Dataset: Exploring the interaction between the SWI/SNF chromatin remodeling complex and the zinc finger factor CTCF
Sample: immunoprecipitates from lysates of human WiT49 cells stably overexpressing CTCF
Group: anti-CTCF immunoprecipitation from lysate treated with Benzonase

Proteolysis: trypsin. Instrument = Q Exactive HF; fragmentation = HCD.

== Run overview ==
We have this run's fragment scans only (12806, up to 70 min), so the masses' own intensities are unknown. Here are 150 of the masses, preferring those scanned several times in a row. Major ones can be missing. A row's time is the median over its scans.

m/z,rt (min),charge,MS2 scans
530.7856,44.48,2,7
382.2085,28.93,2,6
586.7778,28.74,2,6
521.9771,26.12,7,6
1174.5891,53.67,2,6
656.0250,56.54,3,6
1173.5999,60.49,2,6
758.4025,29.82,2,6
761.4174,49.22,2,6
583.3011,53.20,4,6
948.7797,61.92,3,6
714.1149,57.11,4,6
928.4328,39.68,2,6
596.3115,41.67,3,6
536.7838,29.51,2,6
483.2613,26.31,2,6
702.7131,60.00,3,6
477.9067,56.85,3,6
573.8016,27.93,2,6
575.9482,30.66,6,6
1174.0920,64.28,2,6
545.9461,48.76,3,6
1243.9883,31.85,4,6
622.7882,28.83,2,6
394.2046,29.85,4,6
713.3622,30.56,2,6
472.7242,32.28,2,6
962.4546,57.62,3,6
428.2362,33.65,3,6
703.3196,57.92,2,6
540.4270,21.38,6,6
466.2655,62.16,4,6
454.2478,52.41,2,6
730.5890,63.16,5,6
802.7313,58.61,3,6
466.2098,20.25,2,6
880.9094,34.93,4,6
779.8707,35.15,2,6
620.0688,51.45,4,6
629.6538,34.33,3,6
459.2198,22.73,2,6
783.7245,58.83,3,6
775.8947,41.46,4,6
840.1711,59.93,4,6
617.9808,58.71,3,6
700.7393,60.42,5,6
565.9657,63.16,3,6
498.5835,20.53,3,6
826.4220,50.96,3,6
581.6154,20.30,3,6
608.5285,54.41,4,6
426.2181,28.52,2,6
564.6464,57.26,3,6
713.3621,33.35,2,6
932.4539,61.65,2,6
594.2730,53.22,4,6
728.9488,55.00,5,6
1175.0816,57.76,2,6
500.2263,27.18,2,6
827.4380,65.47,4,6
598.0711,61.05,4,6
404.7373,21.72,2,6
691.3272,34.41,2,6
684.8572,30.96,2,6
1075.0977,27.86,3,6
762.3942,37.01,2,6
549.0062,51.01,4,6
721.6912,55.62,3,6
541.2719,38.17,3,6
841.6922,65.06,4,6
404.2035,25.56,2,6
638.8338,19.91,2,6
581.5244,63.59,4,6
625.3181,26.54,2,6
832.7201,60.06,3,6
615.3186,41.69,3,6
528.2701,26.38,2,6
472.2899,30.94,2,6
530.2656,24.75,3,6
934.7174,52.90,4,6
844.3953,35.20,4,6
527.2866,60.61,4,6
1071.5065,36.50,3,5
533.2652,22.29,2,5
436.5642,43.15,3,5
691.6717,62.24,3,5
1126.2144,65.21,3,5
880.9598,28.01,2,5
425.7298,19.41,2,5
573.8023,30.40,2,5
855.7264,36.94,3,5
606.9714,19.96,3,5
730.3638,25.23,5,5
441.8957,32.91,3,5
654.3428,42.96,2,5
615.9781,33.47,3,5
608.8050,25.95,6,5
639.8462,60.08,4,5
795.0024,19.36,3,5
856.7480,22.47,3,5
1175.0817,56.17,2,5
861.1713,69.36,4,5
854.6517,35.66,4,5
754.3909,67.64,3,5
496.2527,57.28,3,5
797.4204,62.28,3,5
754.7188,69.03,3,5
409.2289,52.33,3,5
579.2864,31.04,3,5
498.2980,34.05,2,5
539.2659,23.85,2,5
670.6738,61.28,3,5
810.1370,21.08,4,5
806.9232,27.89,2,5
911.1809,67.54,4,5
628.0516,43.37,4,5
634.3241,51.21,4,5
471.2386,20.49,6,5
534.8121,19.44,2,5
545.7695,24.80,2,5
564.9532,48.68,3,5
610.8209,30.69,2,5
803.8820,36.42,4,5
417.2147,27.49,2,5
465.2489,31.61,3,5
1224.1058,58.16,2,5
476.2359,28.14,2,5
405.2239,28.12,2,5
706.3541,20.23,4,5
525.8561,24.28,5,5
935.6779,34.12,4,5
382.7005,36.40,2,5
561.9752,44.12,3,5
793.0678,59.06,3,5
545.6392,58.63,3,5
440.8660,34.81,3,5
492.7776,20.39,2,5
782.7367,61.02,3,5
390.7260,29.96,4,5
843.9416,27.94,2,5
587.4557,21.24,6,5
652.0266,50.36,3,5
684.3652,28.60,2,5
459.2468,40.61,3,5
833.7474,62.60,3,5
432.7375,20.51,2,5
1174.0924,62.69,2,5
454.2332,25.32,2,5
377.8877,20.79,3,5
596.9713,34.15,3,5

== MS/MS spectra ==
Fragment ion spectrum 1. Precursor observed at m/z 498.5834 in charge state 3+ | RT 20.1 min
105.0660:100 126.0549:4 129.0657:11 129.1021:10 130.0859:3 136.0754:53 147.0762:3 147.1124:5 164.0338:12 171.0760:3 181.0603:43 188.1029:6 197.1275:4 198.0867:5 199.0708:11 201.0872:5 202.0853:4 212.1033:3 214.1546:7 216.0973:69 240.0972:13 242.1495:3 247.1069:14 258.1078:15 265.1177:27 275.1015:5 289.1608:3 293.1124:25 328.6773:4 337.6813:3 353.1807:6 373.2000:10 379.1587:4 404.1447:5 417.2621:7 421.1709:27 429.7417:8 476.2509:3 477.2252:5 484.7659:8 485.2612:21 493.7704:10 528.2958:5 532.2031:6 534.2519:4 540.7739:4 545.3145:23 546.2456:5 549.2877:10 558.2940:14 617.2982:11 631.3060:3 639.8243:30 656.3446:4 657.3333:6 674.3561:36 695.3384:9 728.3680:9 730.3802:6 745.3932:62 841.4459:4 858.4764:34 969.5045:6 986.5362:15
Rank 1: SQYEQLAEQNRK (99%)
What each peak is:
105.0660 100 unassigned
126.0549 4 unassigned
129.0657 11 unassigned
129.1021 10 y1-H2O
130.0859 3 y1-NH3
136.0754 53 imm. Y
147.0762 3 unassigned
147.1124 5 y1
164.0338 12 unassigned
171.0760 3 unassigned
181.0603 43 unassigned
188.1029 6 a2
197.1275 4 unassigned
198.0867 5 b2-H2O
199.0708 11 b2-NH3
201.0872 5 int(AE)
202.0853 4 unassigned
212.1033 3 unassigned
214.1546 7 int(QL-CO)
216.0973 69 b2
240.0972 13 int(EQ-H2O)
242.1495 3 int(QL)
247.1069 14 unassigned
258.1078 15 int(EQ)
265.1177 27 int(YE-CO)
275.1015 5 int(YE-H2O)
289.1608 3 unassigned
293.1124 25 int(YE)
328.6773 4 y5-H2O 2+
337.6813 3 y5 2+
353.1807 6 unassigned
373.2000 10 y6 2+
379.1587 4 b3
404.1447 5 unassigned
417.2621 7 unassigned
421.1709 27 int(QYE)
429.7417 8 y7 2+
476.2509 3 unassigned
477.2252 5 unassigned
484.7659 8 y8-H2O 2+
485.2612 21 y8-NH3 2+
493.7704 10 y8 2+
528.2958 5 unassigned
532.2031 6 unassigned
534.2519 4 int(YEQL)
540.7739 4 unassigned
545.3145 23 y4
546.2456 5 unassigned
549.2877 10 y9-H2O 2+
558.2940 14 y9 2+
617.2982 11 unassigned
631.3060 3 y10-NH3 2+
639.8243 30 y10 2+
656.3446 4 y5-H2O
657.3333 6 y5-NH3
674.3561 36 y5
695.3384 9 y11-NH3 2+
728.3680 9 y6-NH3
730.3802 6 unassigned
745.3932 62 y6
841.4459 4 y7-NH3
858.4764 34 y7
969.5045 6 y8-NH3
986.5362 15 y8

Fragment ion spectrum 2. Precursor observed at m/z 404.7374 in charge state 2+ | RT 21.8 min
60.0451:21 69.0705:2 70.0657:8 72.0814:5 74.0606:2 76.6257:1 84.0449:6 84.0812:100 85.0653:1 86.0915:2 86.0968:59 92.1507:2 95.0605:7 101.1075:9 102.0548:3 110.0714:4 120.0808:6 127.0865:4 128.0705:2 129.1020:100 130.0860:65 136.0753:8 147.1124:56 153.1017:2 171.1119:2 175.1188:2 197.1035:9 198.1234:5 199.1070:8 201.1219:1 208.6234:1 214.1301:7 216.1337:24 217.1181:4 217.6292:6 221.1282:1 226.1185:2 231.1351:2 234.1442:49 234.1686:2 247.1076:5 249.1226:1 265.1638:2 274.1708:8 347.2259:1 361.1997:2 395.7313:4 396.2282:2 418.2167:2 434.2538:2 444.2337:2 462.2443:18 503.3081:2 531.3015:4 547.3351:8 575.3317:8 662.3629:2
Rank 1: GRFTISK (99%)
What each peak is:
60.0451 21 imm. S
69.0705 2 unassigned
70.0657 8 unassigned
72.0814 5 unassigned
74.0606 2 imm. T
76.6257 1 unassigned
84.0449 6 unassigned
84.0812 100 imm. K-NH3
85.0653 1 unassigned
86.0915 2 unassigned
86.0968 59 imm. L/I
92.1507 2 unassigned
95.0605 7 unassigned
101.1075 9 imm. K
102.0548 3 unassigned
110.0714 4 unassigned
120.0808 6 imm. F
127.0865 4 unassigned
128.0705 2 unassigned
129.1020 100 y1-H2O
130.0860 65 y1-NH3
136.0753 8 unassigned
147.1124 56 y1
153.1017 2 unassigned
171.1119 2 unassigned
175.1188 2 unassigned
197.1035 9 b2-NH3
198.1234 5 unassigned
199.1070 8 unassigned
201.1219 1 int(IS)
208.6234 1 unassigned
214.1301 7 b2
216.1337 24 y2-H2O
217.1181 4 y2-NH3
217.6292 6 unassigned
221.1282 1 int(FT-CO)
226.1185 2 unassigned
231.1351 2 unassigned
234.1442 49 y2
234.1686 2 unassigned
247.1076 5 unassigned
249.1226 1 int(FT)
265.1638 2 unassigned
274.1708 8 unassigned
347.2259 1 y3
361.1997 2 b3
395.7313 4 parent-H2O 2+
396.2282 2 parent-NH3 2+
418.2167 2 unassigned
434.2538 2 a4
444.2337 2 b4-H2O
462.2443 18 b4
503.3081 2 unassigned
531.3015 4 unassigned
547.3351 8 a5
575.3317 8 b5
662.3629 2 b6

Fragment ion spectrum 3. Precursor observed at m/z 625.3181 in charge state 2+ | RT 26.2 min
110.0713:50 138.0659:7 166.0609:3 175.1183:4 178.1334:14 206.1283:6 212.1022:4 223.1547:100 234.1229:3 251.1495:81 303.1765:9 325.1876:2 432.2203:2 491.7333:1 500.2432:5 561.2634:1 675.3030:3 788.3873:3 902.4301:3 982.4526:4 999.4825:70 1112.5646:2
Rank 1: HLPNLNEEQR (99%)
What each peak is:
110.0713 50 imm. H
138.0659 7 unassigned
166.0609 3 unassigned
175.1183 4 y1
178.1334 14 unassigned
206.1283 6 unassigned
212.1022 4 int(PN)
223.1547 100 a2
234.1229 3 unassigned
251.1495 81 b2
303.1765 9 y2
325.1876 2 int(LPN)
432.2203 2 y3
491.7333 1 y8-NH3 2+
500.2432 5 y8 2+
561.2634 1 y4
675.3030 3 y5
788.3873 3 y6
902.4301 3 y7
982.4526 4 y8-NH3
999.4825 70 y8
1112.5646 2 y9

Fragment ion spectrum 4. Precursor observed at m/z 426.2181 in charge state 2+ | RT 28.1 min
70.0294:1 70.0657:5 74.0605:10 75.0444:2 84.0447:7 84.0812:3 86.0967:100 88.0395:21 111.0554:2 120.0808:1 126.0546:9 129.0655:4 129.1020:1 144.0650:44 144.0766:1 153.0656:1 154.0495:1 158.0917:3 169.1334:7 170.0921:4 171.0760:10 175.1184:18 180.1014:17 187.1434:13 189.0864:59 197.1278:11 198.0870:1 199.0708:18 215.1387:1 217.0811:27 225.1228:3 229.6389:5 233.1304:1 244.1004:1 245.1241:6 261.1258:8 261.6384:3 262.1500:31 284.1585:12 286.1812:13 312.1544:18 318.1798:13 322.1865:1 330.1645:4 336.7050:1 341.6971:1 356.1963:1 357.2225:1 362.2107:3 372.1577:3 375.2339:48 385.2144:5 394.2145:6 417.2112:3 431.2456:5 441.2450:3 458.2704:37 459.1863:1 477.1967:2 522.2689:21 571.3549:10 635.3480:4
Rank 1: DTLM[Oxidation]ISR (99%)
What each peak is:
70.0294 1 unassigned
70.0657 5 unassigned
74.0605 10 imm. T
75.0444 2 unassigned
84.0447 7 unassigned
84.0812 3 unassigned
86.0967 100 imm. L/I
88.0395 21 a1
111.0554 2 unassigned
120.0808 1 unassigned
126.0546 9 unassigned
129.0655 4 unassigned
129.1020 1 unassigned
144.0650 44 unassigned
144.0766 1 unassigned
153.0656 1 unassigned
154.0495 1 unassigned
158.0917 3 y1-NH3
169.1334 7 unassigned
170.0921 4 unassigned
171.0760 10 unassigned
175.1184 18 y1
180.1014 17 unassigned
187.1434 13 int(TL-CO)
189.0864 59 a2
197.1278 11 int(TL-H2O)
198.0870 1 unassigned
199.0708 18 b2-H2O
215.1387 1 int(TL)
217.0811 27 b2
225.1228 3 unassigned
229.6389 5 y4-CH4SO 2+
233.1304 1 int(LM[Oxidation]-CO)
244.1004 1 unassigned
245.1241 6 y2-NH3
261.1258 8 int(LM[Oxidation])
261.6384 3 y4 2+
262.1500 31 y2
284.1585 12 unassigned
286.1812 13 y5-CH4SO 2+
312.1544 18 b3-H2O
318.1798 13 y5 2+
322.1865 1 unassigned
330.1645 4 b3
336.7050 1 unassigned
341.6971 1 unassigned
356.1963 1 unassigned
357.2225 1 y3-H2O
362.2107 3 unassigned
372.1577 3 unassigned
375.2339 48 y3
385.2144 5 unassigned
394.2145 6 parent-CH4SO 2+
417.2112 3 parent-H2O 2+
431.2456 5 unassigned
441.2450 3 unassigned
458.2704 37 y4-CH4SO
459.1863 1 b4-H2O
477.1967 2 b4
522.2689 21 y4
571.3549 10 y5-CH4SO
635.3480 4 y5

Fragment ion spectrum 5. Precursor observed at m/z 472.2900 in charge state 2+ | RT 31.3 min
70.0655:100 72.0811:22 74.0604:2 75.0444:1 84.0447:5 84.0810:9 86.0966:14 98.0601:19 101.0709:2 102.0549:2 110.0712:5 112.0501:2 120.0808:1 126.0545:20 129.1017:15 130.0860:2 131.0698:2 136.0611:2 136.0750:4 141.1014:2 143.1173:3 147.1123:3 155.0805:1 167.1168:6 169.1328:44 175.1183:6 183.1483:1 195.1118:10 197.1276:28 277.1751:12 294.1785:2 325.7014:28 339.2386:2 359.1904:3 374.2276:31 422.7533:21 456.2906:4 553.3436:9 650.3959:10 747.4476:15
Rank 1: VPPPPPIAR (99%)
What each peak is:
70.0655 100 imm. P
72.0811 22 imm. V
74.0604 2 unassigned
75.0444 1 unassigned
84.0447 5 unassigned
84.0810 9 unassigned
86.0966 14 imm. L/I
98.0601 19 unassigned
101.0709 2 unassigned
102.0549 2 unassigned
110.0712 5 unassigned
112.0501 2 unassigned
120.0808 1 unassigned
126.0545 20 unassigned
129.1017 15 unassigned
130.0860 2 unassigned
131.0698 2 unassigned
136.0611 2 unassigned
136.0750 4 unassigned
141.1014 2 unassigned
143.1173 3 unassigned
147.1123 3 unassigned
155.0805 1 unassigned
167.1168 6 int(PP-CO)
169.1328 44 a2
175.1183 6 y1
183.1483 1 unassigned
195.1118 10 int(PP)
197.1276 28 b2
277.1751 12 y5 2+
294.1785 2 b3
325.7014 28 y6 2+
339.2386 2 unassigned
359.1904 3 unassigned
374.2276 31 y7 2+
422.7533 21 y8 2+
456.2906 4 y4
553.3436 9 y5
650.3959 10 y6
747.4476 15 y7

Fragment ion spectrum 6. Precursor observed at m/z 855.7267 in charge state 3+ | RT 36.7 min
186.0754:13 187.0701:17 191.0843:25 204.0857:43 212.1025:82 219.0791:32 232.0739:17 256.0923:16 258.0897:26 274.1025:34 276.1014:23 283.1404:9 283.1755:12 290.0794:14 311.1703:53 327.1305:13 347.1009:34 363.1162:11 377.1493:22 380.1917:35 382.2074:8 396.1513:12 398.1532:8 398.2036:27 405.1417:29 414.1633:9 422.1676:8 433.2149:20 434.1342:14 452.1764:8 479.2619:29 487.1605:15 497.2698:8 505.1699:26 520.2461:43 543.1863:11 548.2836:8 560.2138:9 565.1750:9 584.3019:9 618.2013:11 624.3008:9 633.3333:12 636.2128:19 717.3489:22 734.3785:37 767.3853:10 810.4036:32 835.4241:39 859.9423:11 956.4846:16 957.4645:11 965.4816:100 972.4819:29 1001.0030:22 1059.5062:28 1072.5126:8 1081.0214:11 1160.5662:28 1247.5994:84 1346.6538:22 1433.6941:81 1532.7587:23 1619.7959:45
Rank 1: MSGEC[Carbamidomethyl]APNVSVSVSTSHTTISGGGSR (99%)
What each peak is:
186.0754 13 unassigned
187.0701 17 int(GE)
191.0843 25 a2
204.0857 43 unassigned
212.1025 82 int(PN)
219.0791 32 b2
232.0739 17 int(C[Carbamidomethyl]A)
256.0923 16 int(SGE-H2O)
258.0897 26 b3-H2O
274.1025 34 int(SGE)
276.1014 23 b3
283.1404 9 int(APN)
283.1755 12 unassigned
290.0794 14 int(EC[Carbamidomethyl])
311.1703 53 int(PNV)
327.1305 13 unassigned
347.1009 34 int(GEC[Carbamidomethyl])
363.1162 11 unassigned
377.1493 22 a4
380.1917 35 unassigned
382.2074 8 int(APNV)
396.1513 12 unassigned
398.1532 8 unassigned
398.2036 27 int(PNVS)
405.1417 29 b4
414.1633 9 unassigned
422.1676 8 unassigned
433.2149 20 y5
434.1342 14 int(SGEC[Carbamidomethyl])
452.1764 8 unassigned
479.2619 29 unassigned
487.1605 15 unassigned
497.2698 8 int(PNVSV)
505.1699 26 unassigned
520.2461 43 y6
543.1863 11 unassigned
548.2836 8 unassigned
560.2138 9 unassigned
565.1750 9 b5
584.3019 9 int(PNVSVS)
618.2013 11 b6-H2O
624.3008 9 y13 2+
633.3333 12 y7
636.2128 19 b6
717.3489 22 y15 2+
734.3785 37 y8
767.3853 10 unassigned
810.4036 32 y17 2+
835.4241 39 y9
859.9423 11 y18 2+
956.4846 16 y20-H2O 2+
957.4645 11 unassigned
965.4816 100 y20 2+
972.4819 29 y10
1001.0030 22 y21 2+
1059.5062 28 y11
1072.5126 8 y22-NH3 2+
1081.0214 11 y22 2+
1160.5662 28 y12
1247.5994 84 y13
1346.6538 22 y14
1433.6941 81 y15
1532.7587 23 y16
1619.7959 45 y17

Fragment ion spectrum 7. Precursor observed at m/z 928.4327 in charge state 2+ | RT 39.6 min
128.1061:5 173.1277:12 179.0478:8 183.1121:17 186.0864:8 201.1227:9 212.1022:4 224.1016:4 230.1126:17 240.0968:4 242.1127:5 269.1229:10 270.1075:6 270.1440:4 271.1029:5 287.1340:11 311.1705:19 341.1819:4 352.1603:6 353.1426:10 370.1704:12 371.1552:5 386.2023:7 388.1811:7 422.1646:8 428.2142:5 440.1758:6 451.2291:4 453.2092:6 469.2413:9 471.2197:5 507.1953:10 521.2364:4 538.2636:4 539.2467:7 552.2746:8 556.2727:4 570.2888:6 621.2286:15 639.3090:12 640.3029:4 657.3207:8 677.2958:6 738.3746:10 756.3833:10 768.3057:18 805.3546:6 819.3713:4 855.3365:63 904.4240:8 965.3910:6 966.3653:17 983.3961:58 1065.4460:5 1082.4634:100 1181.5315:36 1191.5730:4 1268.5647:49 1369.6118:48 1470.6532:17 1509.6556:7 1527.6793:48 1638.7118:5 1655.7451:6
Rank 1: VTQGTTSVVQSFNRGDC[Carbamidomethyl] (99%)
What each peak is:
128.1061 5 unassigned
173.1277 12 a2
179.0478 8 y1
183.1121 17 b2-H2O
186.0864 8 int(QG)
201.1227 9 b2
212.1022 4 int(TQ-H2O)
224.1016 4 unassigned
230.1126 17 int(TQ)
240.0968 4 unassigned
242.1127 5 unassigned
269.1229 10 int(TQG-H2O)
270.1075 6 unassigned
270.1440 4 unassigned
271.1029 5 unassigned
287.1340 11 int(TQG)
311.1705 19 b3-H2O
341.1819 4 unassigned
352.1603 6 unassigned
353.1426 10 unassigned
370.1704 12 unassigned
371.1552 5 unassigned
386.2023 7 b4
388.1811 7 int(TQGT)
422.1646 8 unassigned
428.2142 5 unassigned
440.1758 6 unassigned
451.2291 4 unassigned
453.2092 6 unassigned
469.2413 9 b5-H2O
471.2197 5 unassigned
507.1953 10 y4
521.2364 4 unassigned
538.2636 4 unassigned
539.2467 7 unassigned
552.2746 8 unassigned
556.2727 4 unassigned
570.2888 6 b6-H2O
621.2286 15 unassigned
639.3090 12 unassigned
640.3029 4 unassigned
657.3207 8 b7-H2O
677.2958 6 unassigned
738.3746 10 unassigned
756.3833 10 b8-H2O
768.3057 18 y6
805.3546 6 unassigned
819.3713 4 y15-H2O 2+
855.3365 63 y7
904.4240 8 unassigned
965.3910 6 y8-H2O
966.3653 17 y8-NH3
983.3961 58 y8
1065.4460 5 y9-NH3
1082.4634 100 y9
1181.5315 36 y10
1191.5730 4 unassigned
1268.5647 49 y11
1369.6118 48 y12
1470.6532 17 y13
1509.6556 7 y14-H2O
1527.6793 48 y14
1638.7118 5 y15-NH3
1655.7451 6 y15

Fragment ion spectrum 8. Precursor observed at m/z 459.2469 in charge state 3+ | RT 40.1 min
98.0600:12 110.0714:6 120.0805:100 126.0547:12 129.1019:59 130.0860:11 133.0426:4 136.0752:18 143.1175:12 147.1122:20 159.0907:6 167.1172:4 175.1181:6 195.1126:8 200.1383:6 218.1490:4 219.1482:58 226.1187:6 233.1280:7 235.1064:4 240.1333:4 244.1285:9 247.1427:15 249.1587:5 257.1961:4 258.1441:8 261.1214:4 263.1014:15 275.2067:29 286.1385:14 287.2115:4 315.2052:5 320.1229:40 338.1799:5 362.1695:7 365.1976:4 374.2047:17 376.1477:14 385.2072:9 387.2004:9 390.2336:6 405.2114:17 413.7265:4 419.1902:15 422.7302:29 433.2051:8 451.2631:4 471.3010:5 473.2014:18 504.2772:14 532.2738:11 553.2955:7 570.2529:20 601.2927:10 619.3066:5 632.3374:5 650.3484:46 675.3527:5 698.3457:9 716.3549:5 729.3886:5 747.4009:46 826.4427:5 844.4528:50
Rank 1: VFDGIPPPYDKK (99%)
What each peak is:
98.0600 12 unassigned
110.0714 6 unassigned
120.0805 100 imm. F
126.0547 12 unassigned
129.1019 59 y1-H2O
130.0860 11 y1-NH3
133.0426 4 unassigned
136.0752 18 imm. Y
143.1175 12 unassigned
147.1122 20 y1
159.0907 6 unassigned
167.1172 4 int(PP-CO)
175.1181 6 unassigned
195.1126 8 int(PP)
200.1383 6 unassigned
218.1490 4 unassigned
219.1482 58 a2
226.1187 6 unassigned
233.1280 7 int(PY-CO)
235.1064 4 int(FD-CO)
240.1333 4 unassigned
244.1285 9 int(DK)
247.1427 15 b2
249.1587 5 unassigned
257.1961 4 y2-H2O
258.1441 8 unassigned
261.1214 4 int(PY)
263.1014 15 int(FD)
275.2067 29 y2
286.1385 14 int(DGI)
287.2115 4 unassigned
315.2052 5 unassigned
320.1229 40 int(FDG)
338.1799 5 unassigned
362.1695 7 b3
365.1976 4 y6-H2O 2+
374.2047 17 y6 2+
376.1477 14 int(PYD)
385.2072 9 unassigned
387.2004 9 unassigned
390.2336 6 y3
405.2114 17 unassigned
413.7265 4 y7-H2O 2+
419.1902 15 b4
422.7302 29 y7 2+
433.2051 8 int(FDGI)
451.2631 4 unassigned
471.3010 5 unassigned
473.2014 18 int(PPYD)
504.2772 14 a5
532.2738 11 b5
553.2955 7 y4
570.2529 20 int(PPPYD)
601.2927 10 int(PPYDK)
619.3066 5 unassigned
632.3374 5 y5-H2O
650.3484 46 y5
675.3527 5 unassigned
698.3457 9 int(PPPYDK)
716.3549 5 unassigned
729.3886 5 y6-H2O
747.4009 46 y6
826.4427 5 y7-H2O
844.4528 50 y7

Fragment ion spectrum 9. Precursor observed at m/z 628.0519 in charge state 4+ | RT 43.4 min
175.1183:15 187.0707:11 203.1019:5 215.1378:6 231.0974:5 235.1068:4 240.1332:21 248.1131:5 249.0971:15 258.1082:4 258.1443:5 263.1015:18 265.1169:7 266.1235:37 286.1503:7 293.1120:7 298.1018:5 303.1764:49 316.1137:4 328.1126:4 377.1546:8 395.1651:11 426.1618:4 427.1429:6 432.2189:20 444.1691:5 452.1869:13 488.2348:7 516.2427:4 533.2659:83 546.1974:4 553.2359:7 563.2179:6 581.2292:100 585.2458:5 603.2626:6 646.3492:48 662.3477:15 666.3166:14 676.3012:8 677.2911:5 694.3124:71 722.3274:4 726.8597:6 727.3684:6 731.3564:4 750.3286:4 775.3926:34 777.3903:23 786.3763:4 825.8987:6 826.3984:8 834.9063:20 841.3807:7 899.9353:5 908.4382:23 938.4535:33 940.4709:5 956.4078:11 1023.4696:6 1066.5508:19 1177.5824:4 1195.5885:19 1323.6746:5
Rank 1: HQEGEIFDTEKEKYEITEQR (99%)
What each peak is:
175.1183 15 y1
187.0707 11 int(EG)
203.1019 5 int(TE-CO)
215.1378 6 int(IT)
231.0974 5 int(TE)
235.1068 4 int(FD-CO)
240.1332 21 int(EK-H2O)
248.1131 5 b2-H2O
249.0971 15 b2-NH3
258.1082 4 int(QE)
258.1443 5 int(EK)
263.1015 18 int(FD)
265.1169 7 int(YE-CO)
266.1235 37 b2
286.1503 7 y2-NH3
293.1120 7 int(YE)
298.1018 5 int(EGE-H2O)
303.1764 49 y2
316.1137 4 int(EGE)
328.1126 4 unassigned
377.1546 8 b3-H2O
395.1651 11 b3
426.1618 4 unassigned
427.1429 6 unassigned
432.2189 20 y3
444.1691 5 int(QEGE)
452.1869 13 b4
488.2348 7 int(TEKE)
516.2427 4 y4-NH3
533.2659 83 y4
546.1974 4 unassigned
553.2359 7 a5
563.2179 6 b5-H2O
581.2292 100 b5
585.2458 5 unassigned
603.2626 6 unassigned
646.3492 48 y5
662.3477 15 y10 2+
666.3166 14 a6
676.3012 8 b6-H2O
677.2911 5 b6-NH3
694.3124 71 b6
722.3274 4 b12 2+
726.8597 6 unassigned
727.3684 6 unassigned
731.3564 4 unassigned
750.3286 4 unassigned
775.3926 34 y6
777.3903 23 y12 2+
786.3763 4 unassigned
825.8987 6 y13-H2O 2+
826.3984 8 y13-NH3 2+
834.9063 20 y13 2+
841.3807 7 b7
899.9353 5 unassigned
908.4382 23 y14 2+
938.4535 33 y7
940.4709 5 unassigned
956.4078 11 b8
1023.4696 6 unassigned
1066.5508 19 y8
1177.5824 4 y9-H2O
1195.5885 19 y9
1323.6746 5 y10

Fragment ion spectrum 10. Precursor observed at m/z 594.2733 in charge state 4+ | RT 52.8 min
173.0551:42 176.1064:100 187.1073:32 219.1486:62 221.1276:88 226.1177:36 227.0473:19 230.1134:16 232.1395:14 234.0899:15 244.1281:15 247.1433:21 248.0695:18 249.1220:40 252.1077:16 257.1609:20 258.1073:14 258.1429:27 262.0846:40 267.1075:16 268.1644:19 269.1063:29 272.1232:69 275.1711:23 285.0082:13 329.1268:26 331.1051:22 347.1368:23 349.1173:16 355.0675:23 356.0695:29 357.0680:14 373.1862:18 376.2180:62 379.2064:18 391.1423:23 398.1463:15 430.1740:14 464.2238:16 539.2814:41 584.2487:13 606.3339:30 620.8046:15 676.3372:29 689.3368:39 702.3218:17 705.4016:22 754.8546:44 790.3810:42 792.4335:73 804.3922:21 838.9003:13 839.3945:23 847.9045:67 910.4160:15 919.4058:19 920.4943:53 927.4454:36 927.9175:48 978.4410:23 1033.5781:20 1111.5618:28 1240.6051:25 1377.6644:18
Rank 1: GDVFTC[Carbamidomethyl]SVMHEALHNHYTQK (99%)
What each peak is:
173.0551 42 b2
176.1064 100 unassigned
187.1073 32 int(SV)
219.1486 62 int(VF-CO)
221.1276 88 int(FT-CO)
226.1177 36 y5 3+
227.0473 19 unassigned
230.1134 16 int(TQ)
232.1395 14 unassigned
234.0899 15 int(TC[Carbamidomethyl]-CO)
244.1281 15 a3
247.1433 21 int(VF)
248.0695 18 int(C[Carbamidomethyl]S)
249.1220 40 int(FT)
252.1077 16 int(HN)
257.1609 20 y2-H2O
258.1073 14 unassigned
258.1429 27 y2-NH3
262.0846 40 int(TC[Carbamidomethyl])
267.1075 16 int(HE)
268.1644 19 unassigned
269.1063 29 int(MH)
272.1232 69 b3
275.1711 23 y2
285.0082 13 unassigned
329.1268 26 int(C[Carbamidomethyl]SV-H2O)
331.1051 22 int(TC[Carbamidomethyl]S-H2O)
347.1368 23 int(C[Carbamidomethyl]SV)
349.1173 16 int(TC[Carbamidomethyl]S)
355.0675 23 unassigned
356.0695 29 unassigned
357.0680 14 unassigned
373.1862 18 unassigned
376.2180 62 y3
379.2064 18 unassigned
391.1423 23 unassigned
398.1463 15 int(MHE)
430.1740 14 unassigned
464.2238 16 y7 2+
539.2814 41 y4
584.2487 13 unassigned
606.3339 30 unassigned
620.8046 15 y10 2+
676.3372 29 y5
689.3368 39 y11 2+
702.3218 17 unassigned
705.4016 22 unassigned
754.8546 44 y12 2+
790.3810 42 y6
792.4335 73 unassigned
804.3922 21 y13 2+
838.9003 13 y14-H2O 2+
839.3945 23 y14-NH3 2+
847.9045 67 y14 2+
910.4160 15 y7-NH3
919.4058 19 y15-NH3 2+
920.4943 53 unassigned
927.4454 36 y7
927.9175 48 y15 2+
978.4410 23 y16 2+
1033.5781 20 unassigned
1111.5618 28 y9
1240.6051 25 y10
1377.6644 18 y11

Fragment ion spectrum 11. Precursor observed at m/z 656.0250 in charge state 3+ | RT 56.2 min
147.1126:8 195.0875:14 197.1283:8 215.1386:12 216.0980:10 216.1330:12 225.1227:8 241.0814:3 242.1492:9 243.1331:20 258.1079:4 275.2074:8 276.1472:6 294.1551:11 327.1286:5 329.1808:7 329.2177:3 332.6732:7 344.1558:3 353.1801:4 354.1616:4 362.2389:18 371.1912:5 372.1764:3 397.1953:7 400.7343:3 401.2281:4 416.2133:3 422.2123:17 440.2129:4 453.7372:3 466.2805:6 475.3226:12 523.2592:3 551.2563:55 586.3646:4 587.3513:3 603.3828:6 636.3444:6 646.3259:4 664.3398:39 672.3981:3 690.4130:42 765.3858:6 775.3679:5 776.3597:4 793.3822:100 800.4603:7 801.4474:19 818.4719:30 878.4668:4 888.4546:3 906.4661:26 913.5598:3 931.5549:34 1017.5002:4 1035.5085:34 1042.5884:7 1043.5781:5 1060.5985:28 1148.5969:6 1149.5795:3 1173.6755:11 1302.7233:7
Rank 1: HGVQELEIELQSQLSKK (99%)
What each peak is:
147.1126 8 y1
195.0875 14 b2
197.1283 8 unassigned
215.1386 12 int(EL-CO)
216.0980 10 int(QS)
216.1330 12 int(SK)
225.1227 8 int(EL-H2O)
241.0814 3 unassigned
242.1492 9 int(LQ)
243.1331 20 int(EL)
258.1079 4 int(QE)
275.2074 8 y2
276.1472 6 b3-H2O
294.1551 11 b3
327.1286 5 unassigned
329.1808 7 int(LQS)
329.2177 3 int(LSK)
332.6732 7 b6 2+
344.1558 3 int(QSQ)
353.1801 4 int(QEL-H2O)
354.1616 4 unassigned
362.2389 18 y3
371.1912 5 int(QEL)
372.1764 3 int(ELE)
397.1953 7 b7 2+
400.7343 3 y7-H2O 2+
401.2281 4 y7-NH3 2+
416.2133 3 int(SQLS)
422.2123 17 b4
440.2129 4 unassigned
453.7372 3 b8 2+
466.2805 6 y8 2+
475.3226 12 y4
523.2592 3 a5
551.2563 55 b5
586.3646 4 unassigned
587.3513 3 unassigned
603.3828 6 y5
636.3444 6 a6
646.3259 4 b6-H2O
664.3398 39 b6
672.3981 3 y6-H2O
690.4130 42 y6
765.3858 6 a7
775.3679 5 b7-H2O
776.3597 4 b7-NH3
793.3822 100 b7
800.4603 7 y7-H2O
801.4474 19 y7-NH3
818.4719 30 y7
878.4668 4 a8
888.4546 3 b8-H2O
906.4661 26 b8
913.5598 3 unassigned
931.5549 34 y8
1017.5002 4 b9-H2O
1035.5085 34 b9
1042.5884 7 y9-H2O
1043.5781 5 y9-NH3
1060.5985 28 y9
1148.5969 6 b10
1149.5795 3 unassigned
1173.6755 11 y10
1302.7233 7 y11

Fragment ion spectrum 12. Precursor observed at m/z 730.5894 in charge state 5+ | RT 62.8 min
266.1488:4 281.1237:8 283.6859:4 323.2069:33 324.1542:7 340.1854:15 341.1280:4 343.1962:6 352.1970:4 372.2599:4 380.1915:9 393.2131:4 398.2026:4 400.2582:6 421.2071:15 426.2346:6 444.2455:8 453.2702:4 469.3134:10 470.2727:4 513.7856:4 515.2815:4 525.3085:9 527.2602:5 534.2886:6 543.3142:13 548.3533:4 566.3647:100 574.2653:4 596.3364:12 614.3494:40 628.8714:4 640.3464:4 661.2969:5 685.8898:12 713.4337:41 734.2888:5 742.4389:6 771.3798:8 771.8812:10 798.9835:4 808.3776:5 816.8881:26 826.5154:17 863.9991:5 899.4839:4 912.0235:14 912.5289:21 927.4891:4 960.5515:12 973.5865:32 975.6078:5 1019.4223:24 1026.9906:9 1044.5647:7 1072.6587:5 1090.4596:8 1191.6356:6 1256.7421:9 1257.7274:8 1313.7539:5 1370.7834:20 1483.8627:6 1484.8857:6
Rank 1: VDKTVAPSTC[Carbamidomethyl]SKPTC[Carbamidomethyl]PPPELLGGPSVFIFPPKPK (99%)
What each peak is:
266.1488 4 unassigned
281.1237 8 unassigned
283.6859 4 y5 2+
323.2069 33 int(PPK)
324.1542 7 int(PPE)
340.1854 15 int(PEL)
341.1280 4 unassigned
343.1962 6 b3
352.1970 4 unassigned
372.2599 4 y3
380.1915 9 unassigned
393.2131 4 unassigned
398.2026 4 unassigned
400.2582 6 unassigned
421.2071 15 int(PPPE)
426.2346 6 b4-H2O
444.2455 8 b4
453.2702 4 int(PELL)
469.3134 10 y4
470.2727 4 int(FPPK)
513.7856 4 unassigned
515.2815 4 unassigned
525.3085 9 b5-H2O
527.2602 5 unassigned
534.2886 6 int(PPPEL)
543.3142 13 b5
548.3533 4 unassigned
566.3647 100 y5
574.2653 4 unassigned
596.3364 12 b6-H2O
614.3494 40 b6
628.8714 4 y11 2+
640.3464 4 unassigned
661.2969 5 int(PSTC[Carbamidomethyl]SK)
685.8898 12 y13 2+
713.4337 41 y6
734.2888 5 unassigned
742.4389 6 y14 2+
771.3798 8 unassigned
771.8812 10 unassigned
798.9835 4 y15 2+
808.3776 5 b15-NH3 2+
816.8881 26 b15 2+
826.5154 17 y7
863.9991 5 unassigned
899.4839 4 b9
912.0235 14 y17 2+
912.5289 21 y17 2+ isotope
927.4891 4 unassigned
960.5515 12 y18 2+
973.5865 32 y8
975.6078 5 unassigned
1019.4223 24 unassigned
1026.9906 9 b19 2+
1044.5647 7 unassigned
1072.6587 5 y9
1090.4596 8 unassigned
1191.6356 6 unassigned
1256.7421 9 y11
1257.7274 8 unassigned
1313.7539 5 y12
1370.7834 20 y13
1483.8627 6 y14
1484.8857 6 unassigned

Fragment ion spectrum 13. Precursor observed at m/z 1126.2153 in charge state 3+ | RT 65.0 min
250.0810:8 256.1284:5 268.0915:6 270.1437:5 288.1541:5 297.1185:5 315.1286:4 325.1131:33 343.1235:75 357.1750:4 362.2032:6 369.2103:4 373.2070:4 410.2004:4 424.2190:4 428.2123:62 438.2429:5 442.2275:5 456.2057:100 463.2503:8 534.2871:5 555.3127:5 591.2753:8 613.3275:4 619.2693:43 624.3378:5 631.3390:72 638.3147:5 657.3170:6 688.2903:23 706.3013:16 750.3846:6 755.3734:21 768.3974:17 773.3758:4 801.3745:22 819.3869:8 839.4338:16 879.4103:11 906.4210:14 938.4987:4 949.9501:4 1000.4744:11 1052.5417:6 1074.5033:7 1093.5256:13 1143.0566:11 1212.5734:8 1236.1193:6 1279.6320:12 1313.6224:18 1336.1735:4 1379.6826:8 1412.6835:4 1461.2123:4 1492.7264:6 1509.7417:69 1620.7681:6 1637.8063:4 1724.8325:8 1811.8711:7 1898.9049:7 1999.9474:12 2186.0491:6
Rank 1: [Gln->pyro-Glu]-QSSGLYSLSSVVSVTSSSQPVTC[Carbamidomethyl]NVAHPATNTK (99%)
What each peak is:
250.0810 8 unassigned
256.1284 5 unassigned
268.0915 6 b3-H2O
270.1437 5 int(PAT)
288.1541 5 int(SLS)
297.1185 5 unassigned
315.1286 4 a4
325.1131 33 b4-H2O
343.1235 75 b4
357.1750 4 unassigned
362.2032 6 y3
369.2103 4 unassigned
373.2070 4 int(SSVV)
410.2004 4 unassigned
424.2190 4 unassigned
428.2123 62 a5
438.2429 5 unassigned
442.2275 5 unassigned
456.2057 100 b5
463.2503 8 y4
534.2871 5 y5
555.3127 5 unassigned
591.2753 8 a6
613.3275 4 y6-H2O
619.2693 43 b6
624.3378 5 unassigned
631.3390 72 y6
638.3147 5 unassigned
657.3170 6 y12 2+
688.2903 23 b7-H2O
706.3013 16 b7
750.3846 6 y7-H2O
755.3734 21 y14 2+
768.3974 17 y7
773.3758 4 unassigned
801.3745 22 b8-H2O
819.3869 8 b8
839.4338 16 y8
879.4103 11 unassigned
906.4210 14 b9
938.4987 4 y9
949.9501 4 y18 2+
1000.4744 11 y19 2+
1052.5417 6 y10
1074.5033 7 b11-H2O
1093.5256 13 y21 2+
1143.0566 11 y22 2+
1212.5734 8 y11
1236.1193 6 y24 2+
1279.6320 12 y25 2+
1313.6224 18 y12
1336.1735 4 y26 2+
1379.6826 8 y27 2+
1412.6835 4 y13
1461.2123 4 y28 2+
1492.7264 6 y14-NH3
1509.7417 69 y14
1620.7681 6 y15-NH3
1637.8063 4 y15
1724.8325 8 y16
1811.8711 7 y17
1898.9049 7 y18
1999.9474 12 y19
2186.0491 6 y21

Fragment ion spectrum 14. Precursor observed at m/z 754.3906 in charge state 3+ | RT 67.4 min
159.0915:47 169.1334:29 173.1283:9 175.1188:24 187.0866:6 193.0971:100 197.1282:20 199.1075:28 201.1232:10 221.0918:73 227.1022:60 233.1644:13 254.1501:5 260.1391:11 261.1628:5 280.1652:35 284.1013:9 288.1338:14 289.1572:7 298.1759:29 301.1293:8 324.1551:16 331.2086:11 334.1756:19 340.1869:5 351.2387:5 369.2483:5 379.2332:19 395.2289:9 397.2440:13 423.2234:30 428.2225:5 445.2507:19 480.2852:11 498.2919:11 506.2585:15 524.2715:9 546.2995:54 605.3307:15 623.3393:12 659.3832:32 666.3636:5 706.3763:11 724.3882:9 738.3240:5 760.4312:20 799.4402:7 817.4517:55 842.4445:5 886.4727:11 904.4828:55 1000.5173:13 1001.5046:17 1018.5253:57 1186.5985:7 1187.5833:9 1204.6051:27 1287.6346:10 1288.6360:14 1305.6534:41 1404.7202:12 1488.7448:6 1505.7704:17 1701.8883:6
Rank 1: GYLPEPVTVTWNSGTLTNGVR (99%)
What each peak is:
159.0915 47 imm. W
169.1334 29 int(PV-CO)
173.1283 9 int(VT-CO)
175.1188 24 y1
187.0866 6 unassigned
193.0971 100 a2
197.1282 20 int(PV)
199.1075 28 int(PE-CO)
201.1232 10 int(VT)
221.0918 73 b2
227.1022 60 int(PE)
233.1644 13 unassigned
254.1501 5 unassigned
260.1391 11 int(TW-CO)
261.1628 5 unassigned
280.1652 35 int(PVT-H2O)
284.1013 9 unassigned
288.1338 14 int(TW)
289.1572 7 unassigned
298.1759 29 int(PVT)
301.1293 8 int(WN)
324.1551 16 int(PEP)
331.2086 11 y3
334.1756 19 b3
340.1869 5 int(LPE)
351.2387 5 unassigned
369.2483 5 unassigned
379.2332 19 unassigned
395.2289 9 unassigned
397.2440 13 int(PVTV)
423.2234 30 int(PEPV)
428.2225 5 y4-NH3
445.2507 19 y4
480.2852 11 unassigned
498.2919 11 int(PVTVT)
506.2585 15 unassigned
524.2715 9 int(PEPVT)
546.2995 54 y5
605.3307 15 unassigned
623.3393 12 int(PEPVTV)
659.3832 32 y6
666.3636 5 unassigned
706.3763 11 unassigned
724.3882 9 unassigned
738.3240 5 unassigned
760.4312 20 y7
799.4402 7 y8-H2O
817.4517 55 y8
842.4445 5 y16-H2O 2+
886.4727 11 y9-H2O
904.4828 55 y9
1000.5173 13 y10-H2O
1001.5046 17 y10-NH3
1018.5253 57 y10
1186.5985 7 y11-H2O
1187.5833 9 y11-NH3
1204.6051 27 y11
1287.6346 10 y12-H2O
1288.6360 14 y12-NH3
1305.6534 41 y12
1404.7202 12 y13
1488.7448 6 y14-NH3
1505.7704 17 y14
1701.8883 6 y16

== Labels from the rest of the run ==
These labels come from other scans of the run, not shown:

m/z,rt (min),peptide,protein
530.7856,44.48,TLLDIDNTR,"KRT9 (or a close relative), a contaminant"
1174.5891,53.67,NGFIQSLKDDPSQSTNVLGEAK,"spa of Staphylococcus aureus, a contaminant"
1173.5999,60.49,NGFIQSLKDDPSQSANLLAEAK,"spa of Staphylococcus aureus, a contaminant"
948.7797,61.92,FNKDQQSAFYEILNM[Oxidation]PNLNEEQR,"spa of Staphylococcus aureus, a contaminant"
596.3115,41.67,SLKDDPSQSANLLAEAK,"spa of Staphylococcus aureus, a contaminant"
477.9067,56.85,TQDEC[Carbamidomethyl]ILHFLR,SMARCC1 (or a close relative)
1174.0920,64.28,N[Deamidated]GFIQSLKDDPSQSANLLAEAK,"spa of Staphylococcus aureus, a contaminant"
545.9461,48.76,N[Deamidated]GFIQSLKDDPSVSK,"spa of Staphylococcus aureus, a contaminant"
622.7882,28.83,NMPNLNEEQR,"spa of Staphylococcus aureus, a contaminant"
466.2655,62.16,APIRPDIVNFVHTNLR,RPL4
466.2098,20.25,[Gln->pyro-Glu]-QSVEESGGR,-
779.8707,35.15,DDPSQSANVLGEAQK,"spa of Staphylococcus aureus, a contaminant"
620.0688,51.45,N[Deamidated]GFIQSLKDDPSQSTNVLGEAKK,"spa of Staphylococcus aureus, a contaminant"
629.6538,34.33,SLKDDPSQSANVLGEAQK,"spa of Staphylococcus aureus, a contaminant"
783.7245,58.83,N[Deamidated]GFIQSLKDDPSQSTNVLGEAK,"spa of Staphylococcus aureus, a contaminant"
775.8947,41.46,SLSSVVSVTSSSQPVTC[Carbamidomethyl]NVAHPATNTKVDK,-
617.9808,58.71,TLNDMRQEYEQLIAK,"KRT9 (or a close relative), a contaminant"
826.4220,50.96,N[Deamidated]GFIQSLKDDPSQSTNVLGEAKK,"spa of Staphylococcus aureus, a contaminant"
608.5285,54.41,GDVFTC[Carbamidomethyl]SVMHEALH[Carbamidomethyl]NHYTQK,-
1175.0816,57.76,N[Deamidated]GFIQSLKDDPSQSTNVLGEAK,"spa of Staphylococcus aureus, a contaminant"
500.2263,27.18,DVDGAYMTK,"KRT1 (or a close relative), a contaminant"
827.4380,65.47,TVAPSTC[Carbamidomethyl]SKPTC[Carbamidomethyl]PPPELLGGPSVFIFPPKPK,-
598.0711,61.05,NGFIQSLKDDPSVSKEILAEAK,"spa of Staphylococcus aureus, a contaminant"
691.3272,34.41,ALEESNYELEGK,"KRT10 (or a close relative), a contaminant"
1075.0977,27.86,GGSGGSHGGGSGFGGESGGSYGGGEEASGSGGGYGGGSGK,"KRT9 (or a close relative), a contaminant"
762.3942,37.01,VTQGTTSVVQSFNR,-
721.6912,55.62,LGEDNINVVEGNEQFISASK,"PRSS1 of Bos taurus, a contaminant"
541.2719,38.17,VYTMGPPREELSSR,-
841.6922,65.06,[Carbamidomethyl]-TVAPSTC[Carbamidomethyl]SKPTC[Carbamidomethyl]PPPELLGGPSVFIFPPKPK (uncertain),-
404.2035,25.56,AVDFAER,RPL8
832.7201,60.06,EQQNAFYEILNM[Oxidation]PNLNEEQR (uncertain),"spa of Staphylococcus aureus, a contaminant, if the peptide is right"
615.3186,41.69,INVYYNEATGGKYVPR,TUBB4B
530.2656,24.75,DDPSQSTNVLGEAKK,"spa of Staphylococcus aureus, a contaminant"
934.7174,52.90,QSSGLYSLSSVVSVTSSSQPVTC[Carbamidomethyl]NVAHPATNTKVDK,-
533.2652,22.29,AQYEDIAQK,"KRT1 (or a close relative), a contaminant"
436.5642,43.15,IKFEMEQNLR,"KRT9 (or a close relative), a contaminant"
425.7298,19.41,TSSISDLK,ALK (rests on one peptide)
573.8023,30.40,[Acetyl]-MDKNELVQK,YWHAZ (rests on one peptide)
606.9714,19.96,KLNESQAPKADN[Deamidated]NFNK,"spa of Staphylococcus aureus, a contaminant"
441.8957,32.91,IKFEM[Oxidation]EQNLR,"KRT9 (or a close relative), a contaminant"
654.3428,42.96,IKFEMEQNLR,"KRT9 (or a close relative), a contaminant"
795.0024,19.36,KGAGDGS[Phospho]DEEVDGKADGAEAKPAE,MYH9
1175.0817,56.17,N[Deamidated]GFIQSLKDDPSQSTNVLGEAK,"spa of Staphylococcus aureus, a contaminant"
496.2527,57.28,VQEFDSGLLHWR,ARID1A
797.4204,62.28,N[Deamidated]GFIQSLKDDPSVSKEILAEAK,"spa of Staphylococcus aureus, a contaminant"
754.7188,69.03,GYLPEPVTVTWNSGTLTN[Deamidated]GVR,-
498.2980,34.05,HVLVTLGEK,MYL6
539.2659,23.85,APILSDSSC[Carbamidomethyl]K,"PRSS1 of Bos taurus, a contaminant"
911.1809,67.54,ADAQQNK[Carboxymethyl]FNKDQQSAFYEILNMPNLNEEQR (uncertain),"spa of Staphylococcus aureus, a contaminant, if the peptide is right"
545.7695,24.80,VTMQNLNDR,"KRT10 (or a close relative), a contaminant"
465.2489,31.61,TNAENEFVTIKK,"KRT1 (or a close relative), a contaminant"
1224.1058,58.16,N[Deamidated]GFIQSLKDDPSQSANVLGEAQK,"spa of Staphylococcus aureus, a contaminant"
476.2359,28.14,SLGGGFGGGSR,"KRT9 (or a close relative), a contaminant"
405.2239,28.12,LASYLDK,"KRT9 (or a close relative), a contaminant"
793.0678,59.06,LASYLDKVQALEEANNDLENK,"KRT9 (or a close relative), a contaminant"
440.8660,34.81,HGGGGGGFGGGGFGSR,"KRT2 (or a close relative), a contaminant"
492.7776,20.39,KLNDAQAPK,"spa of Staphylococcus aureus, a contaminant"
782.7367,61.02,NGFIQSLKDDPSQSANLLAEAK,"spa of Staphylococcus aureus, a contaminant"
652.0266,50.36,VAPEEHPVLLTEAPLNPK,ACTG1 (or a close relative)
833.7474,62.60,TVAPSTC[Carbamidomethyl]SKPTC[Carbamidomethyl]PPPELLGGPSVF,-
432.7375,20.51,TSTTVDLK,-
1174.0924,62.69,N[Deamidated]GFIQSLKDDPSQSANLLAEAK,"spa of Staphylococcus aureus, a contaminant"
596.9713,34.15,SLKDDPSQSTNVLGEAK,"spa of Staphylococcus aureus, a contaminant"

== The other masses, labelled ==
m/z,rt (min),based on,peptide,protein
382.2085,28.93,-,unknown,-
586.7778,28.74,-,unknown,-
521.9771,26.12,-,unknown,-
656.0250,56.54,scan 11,HGVQELEIELQSQLSKK,"KRT9 (or a close relative), a contaminant"
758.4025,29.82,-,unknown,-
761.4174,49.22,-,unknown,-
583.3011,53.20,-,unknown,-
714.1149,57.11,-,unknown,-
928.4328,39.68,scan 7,VTQGTTSVVQSFNRGDC[Carbamidomethyl],-
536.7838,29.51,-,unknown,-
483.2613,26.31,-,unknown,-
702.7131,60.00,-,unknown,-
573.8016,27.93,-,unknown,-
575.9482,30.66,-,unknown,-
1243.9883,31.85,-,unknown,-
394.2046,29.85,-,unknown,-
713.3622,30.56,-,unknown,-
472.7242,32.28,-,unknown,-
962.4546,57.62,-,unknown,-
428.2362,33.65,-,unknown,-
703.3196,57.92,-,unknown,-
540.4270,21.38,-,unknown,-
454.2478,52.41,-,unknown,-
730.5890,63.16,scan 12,VDKTVAPSTC[Carbamidomethyl]SKPTC[Carbamidomethyl]PPPELLGGPSVFIFPPKPK,-
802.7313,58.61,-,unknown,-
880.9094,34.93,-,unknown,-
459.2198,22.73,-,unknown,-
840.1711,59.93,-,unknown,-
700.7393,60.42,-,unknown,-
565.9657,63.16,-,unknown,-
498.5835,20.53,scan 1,SQYEQLAEQNRK,"KRT10 (or a close relative), a contaminant"
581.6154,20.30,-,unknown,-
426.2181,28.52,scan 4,DTLM[Oxidation]ISR,-
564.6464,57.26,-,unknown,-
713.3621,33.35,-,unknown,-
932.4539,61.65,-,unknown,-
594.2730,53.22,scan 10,GDVFTC[Carbamidomethyl]SVMHEALHNHYTQK,-
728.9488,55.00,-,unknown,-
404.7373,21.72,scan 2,GRFTISK,-
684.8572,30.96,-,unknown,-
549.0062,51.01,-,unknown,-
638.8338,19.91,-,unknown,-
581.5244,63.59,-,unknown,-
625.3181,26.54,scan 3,HLPNLNEEQR,"spa of Staphylococcus aureus, a contaminant"
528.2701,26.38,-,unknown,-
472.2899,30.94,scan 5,VPPPPPIAR,HNRNPC
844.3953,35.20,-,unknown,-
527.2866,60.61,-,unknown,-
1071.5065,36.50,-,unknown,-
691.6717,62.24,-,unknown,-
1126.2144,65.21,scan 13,[Gln->pyro-Glu]-QSSGLYSLSSVVSVTSSSQPVTC[Carbamidomethyl]NVAHPATNTK,-
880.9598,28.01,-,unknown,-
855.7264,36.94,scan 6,MSGEC[Carbamidomethyl]APNVSVSVSTSHTTISGGGSR,"KRT1 (or a close relative), a contaminant"
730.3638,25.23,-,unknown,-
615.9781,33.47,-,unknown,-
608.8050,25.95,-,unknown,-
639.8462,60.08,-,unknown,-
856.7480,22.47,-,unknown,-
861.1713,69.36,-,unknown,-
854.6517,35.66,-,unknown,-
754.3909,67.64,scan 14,GYLPEPVTVTWNSGTLTNGVR,-
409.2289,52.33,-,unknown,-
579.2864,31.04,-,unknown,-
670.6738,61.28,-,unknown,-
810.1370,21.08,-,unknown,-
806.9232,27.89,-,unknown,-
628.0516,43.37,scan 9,HQEGEIFDTEKEKYEITEQR,RPL6
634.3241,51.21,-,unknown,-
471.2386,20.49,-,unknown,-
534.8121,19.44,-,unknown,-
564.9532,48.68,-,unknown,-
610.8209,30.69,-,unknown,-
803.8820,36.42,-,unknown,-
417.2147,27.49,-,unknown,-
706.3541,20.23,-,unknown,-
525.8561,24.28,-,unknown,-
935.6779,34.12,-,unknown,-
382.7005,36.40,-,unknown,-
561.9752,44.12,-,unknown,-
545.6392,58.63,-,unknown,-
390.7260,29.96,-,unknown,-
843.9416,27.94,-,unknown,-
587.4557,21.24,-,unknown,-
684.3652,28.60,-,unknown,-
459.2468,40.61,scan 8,VFDGIPPPYDKK,RPL13A (or a close relative)
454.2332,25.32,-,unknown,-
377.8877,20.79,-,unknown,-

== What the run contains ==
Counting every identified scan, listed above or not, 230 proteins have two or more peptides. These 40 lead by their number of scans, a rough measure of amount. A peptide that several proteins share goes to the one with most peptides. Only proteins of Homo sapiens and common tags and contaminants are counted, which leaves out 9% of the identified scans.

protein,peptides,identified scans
"Immunoglobulin G-binding protein A (spa, P38507, Staphylococcus aureus), a common contaminant",109,710
"Myosin-9 (MYH9, P35579)",152,361
"Keratin, type II cytoskeletal 1 (KRT1, P04264), a common contaminant",87,298
"Keratin, type I cytoskeletal 9 (KRT9, P35527), a common contaminant",61,229
"Myosin-10 (MYH10, P35580)",102,181
"Keratin, type I cytoskeletal 10 (KRT10, P13645), a common contaminant",46,125
"Actin, cytoplasmic 2 (ACTG1, P63261) (or a close relative)",34,117
"Serine protease 1 (PRSS1, P00760, Bos taurus), a common contaminant",31,100
"AT-rich interactive domain-containing protein 1A (ARID1A, O14497)",46,77
"Large ribosomal subunit protein uL4 (RPL4, P36578)",32,69
"SWI/SNF-related matrix-associated actin-dependent regulator of chromatin subfamily A member 4 (SMARCA4, P51532)",40,61
"SWI/SNF complex subunit SMARCC1 (SMARCC1, Q92922)",28,53
"Keratin, type II cytoskeletal 2 epidermal (KRT2, P35908), a common contaminant",27,51
"Keratin, type I cytoskeletal 16 (KRT16, P08779), a common contaminant",28,48
"Tropomyosin alpha-1 chain (TPM1, P09493)",21,48
"Large ribosomal subunit protein eL8 (RPL7A, P62424)",20,48
"Drebrin (DBN1, Q16643)",26,45
"Mediator of DNA damage checkpoint protein 1 (MDC1, Q14676)",30,43
"Keratin, type II cytoskeletal 6C (KRT6C, P48668) (or a close relative), a common contaminant",31,42
"Tubulin alpha-1A chain (TUBA1A, Q71U36) (or a close relative)",18,42
"Large ribosomal subunit protein eL6 (RPL6, Q02878)",15,40
"Small ribosomal subunit protein eS8 (RPS8, P62241)",16,35
"Tubulin beta-4B chain (TUBB4B, P68371)",15,35
"Protein enabled homolog (ENAH, Q8N8S7)",18,32
"Large ribosomal subunit protein uL2 (RPL8, P62917)",13,32
"Keratin, type II cytoskeletal 5 (KRT5, P13647), a common contaminant",18,31
"Probable ATP-dependent RNA helicase DDX17 (DDX17, Q92841)",23,30
"Myosin light polypeptide 6 (MYL6, P60660)",12,30
"Large ribosomal subunit protein uL30 (RPL7, P18124)",14,29
"Large ribosomal subunit protein eL13 (RPL13, P26373)",14,29
"Large ribosomal subunit protein uL3 (RPL3, P39023)",12,29
"Large ribosomal subunit protein eL27 (RPL27, P61353)",12,29
"Microtubule-associated protein 1B (MAP1B, P46821)",23,27
"Large ribosomal subunit protein eL15 (RPL15, P61313)",8,26
"Small ribosomal subunit protein eS1 (RPS3A, P61247)",16,24
"Zinc finger protein ubi-d4 (DPF2, Q92785)",14,24
"Keratin, type I cytoskeletal 14 (KRT14, P02533), a common contaminant",13,24
"Small ribosomal subunit protein eS6 (RPS6, P62753)",11,24
"Isoform 2 of Tropomyosin alpha-3 chain (TPM3, P06753-2)",14,23
"Large ribosomal subunit protein uL18 (RPL5, P46777)",13,23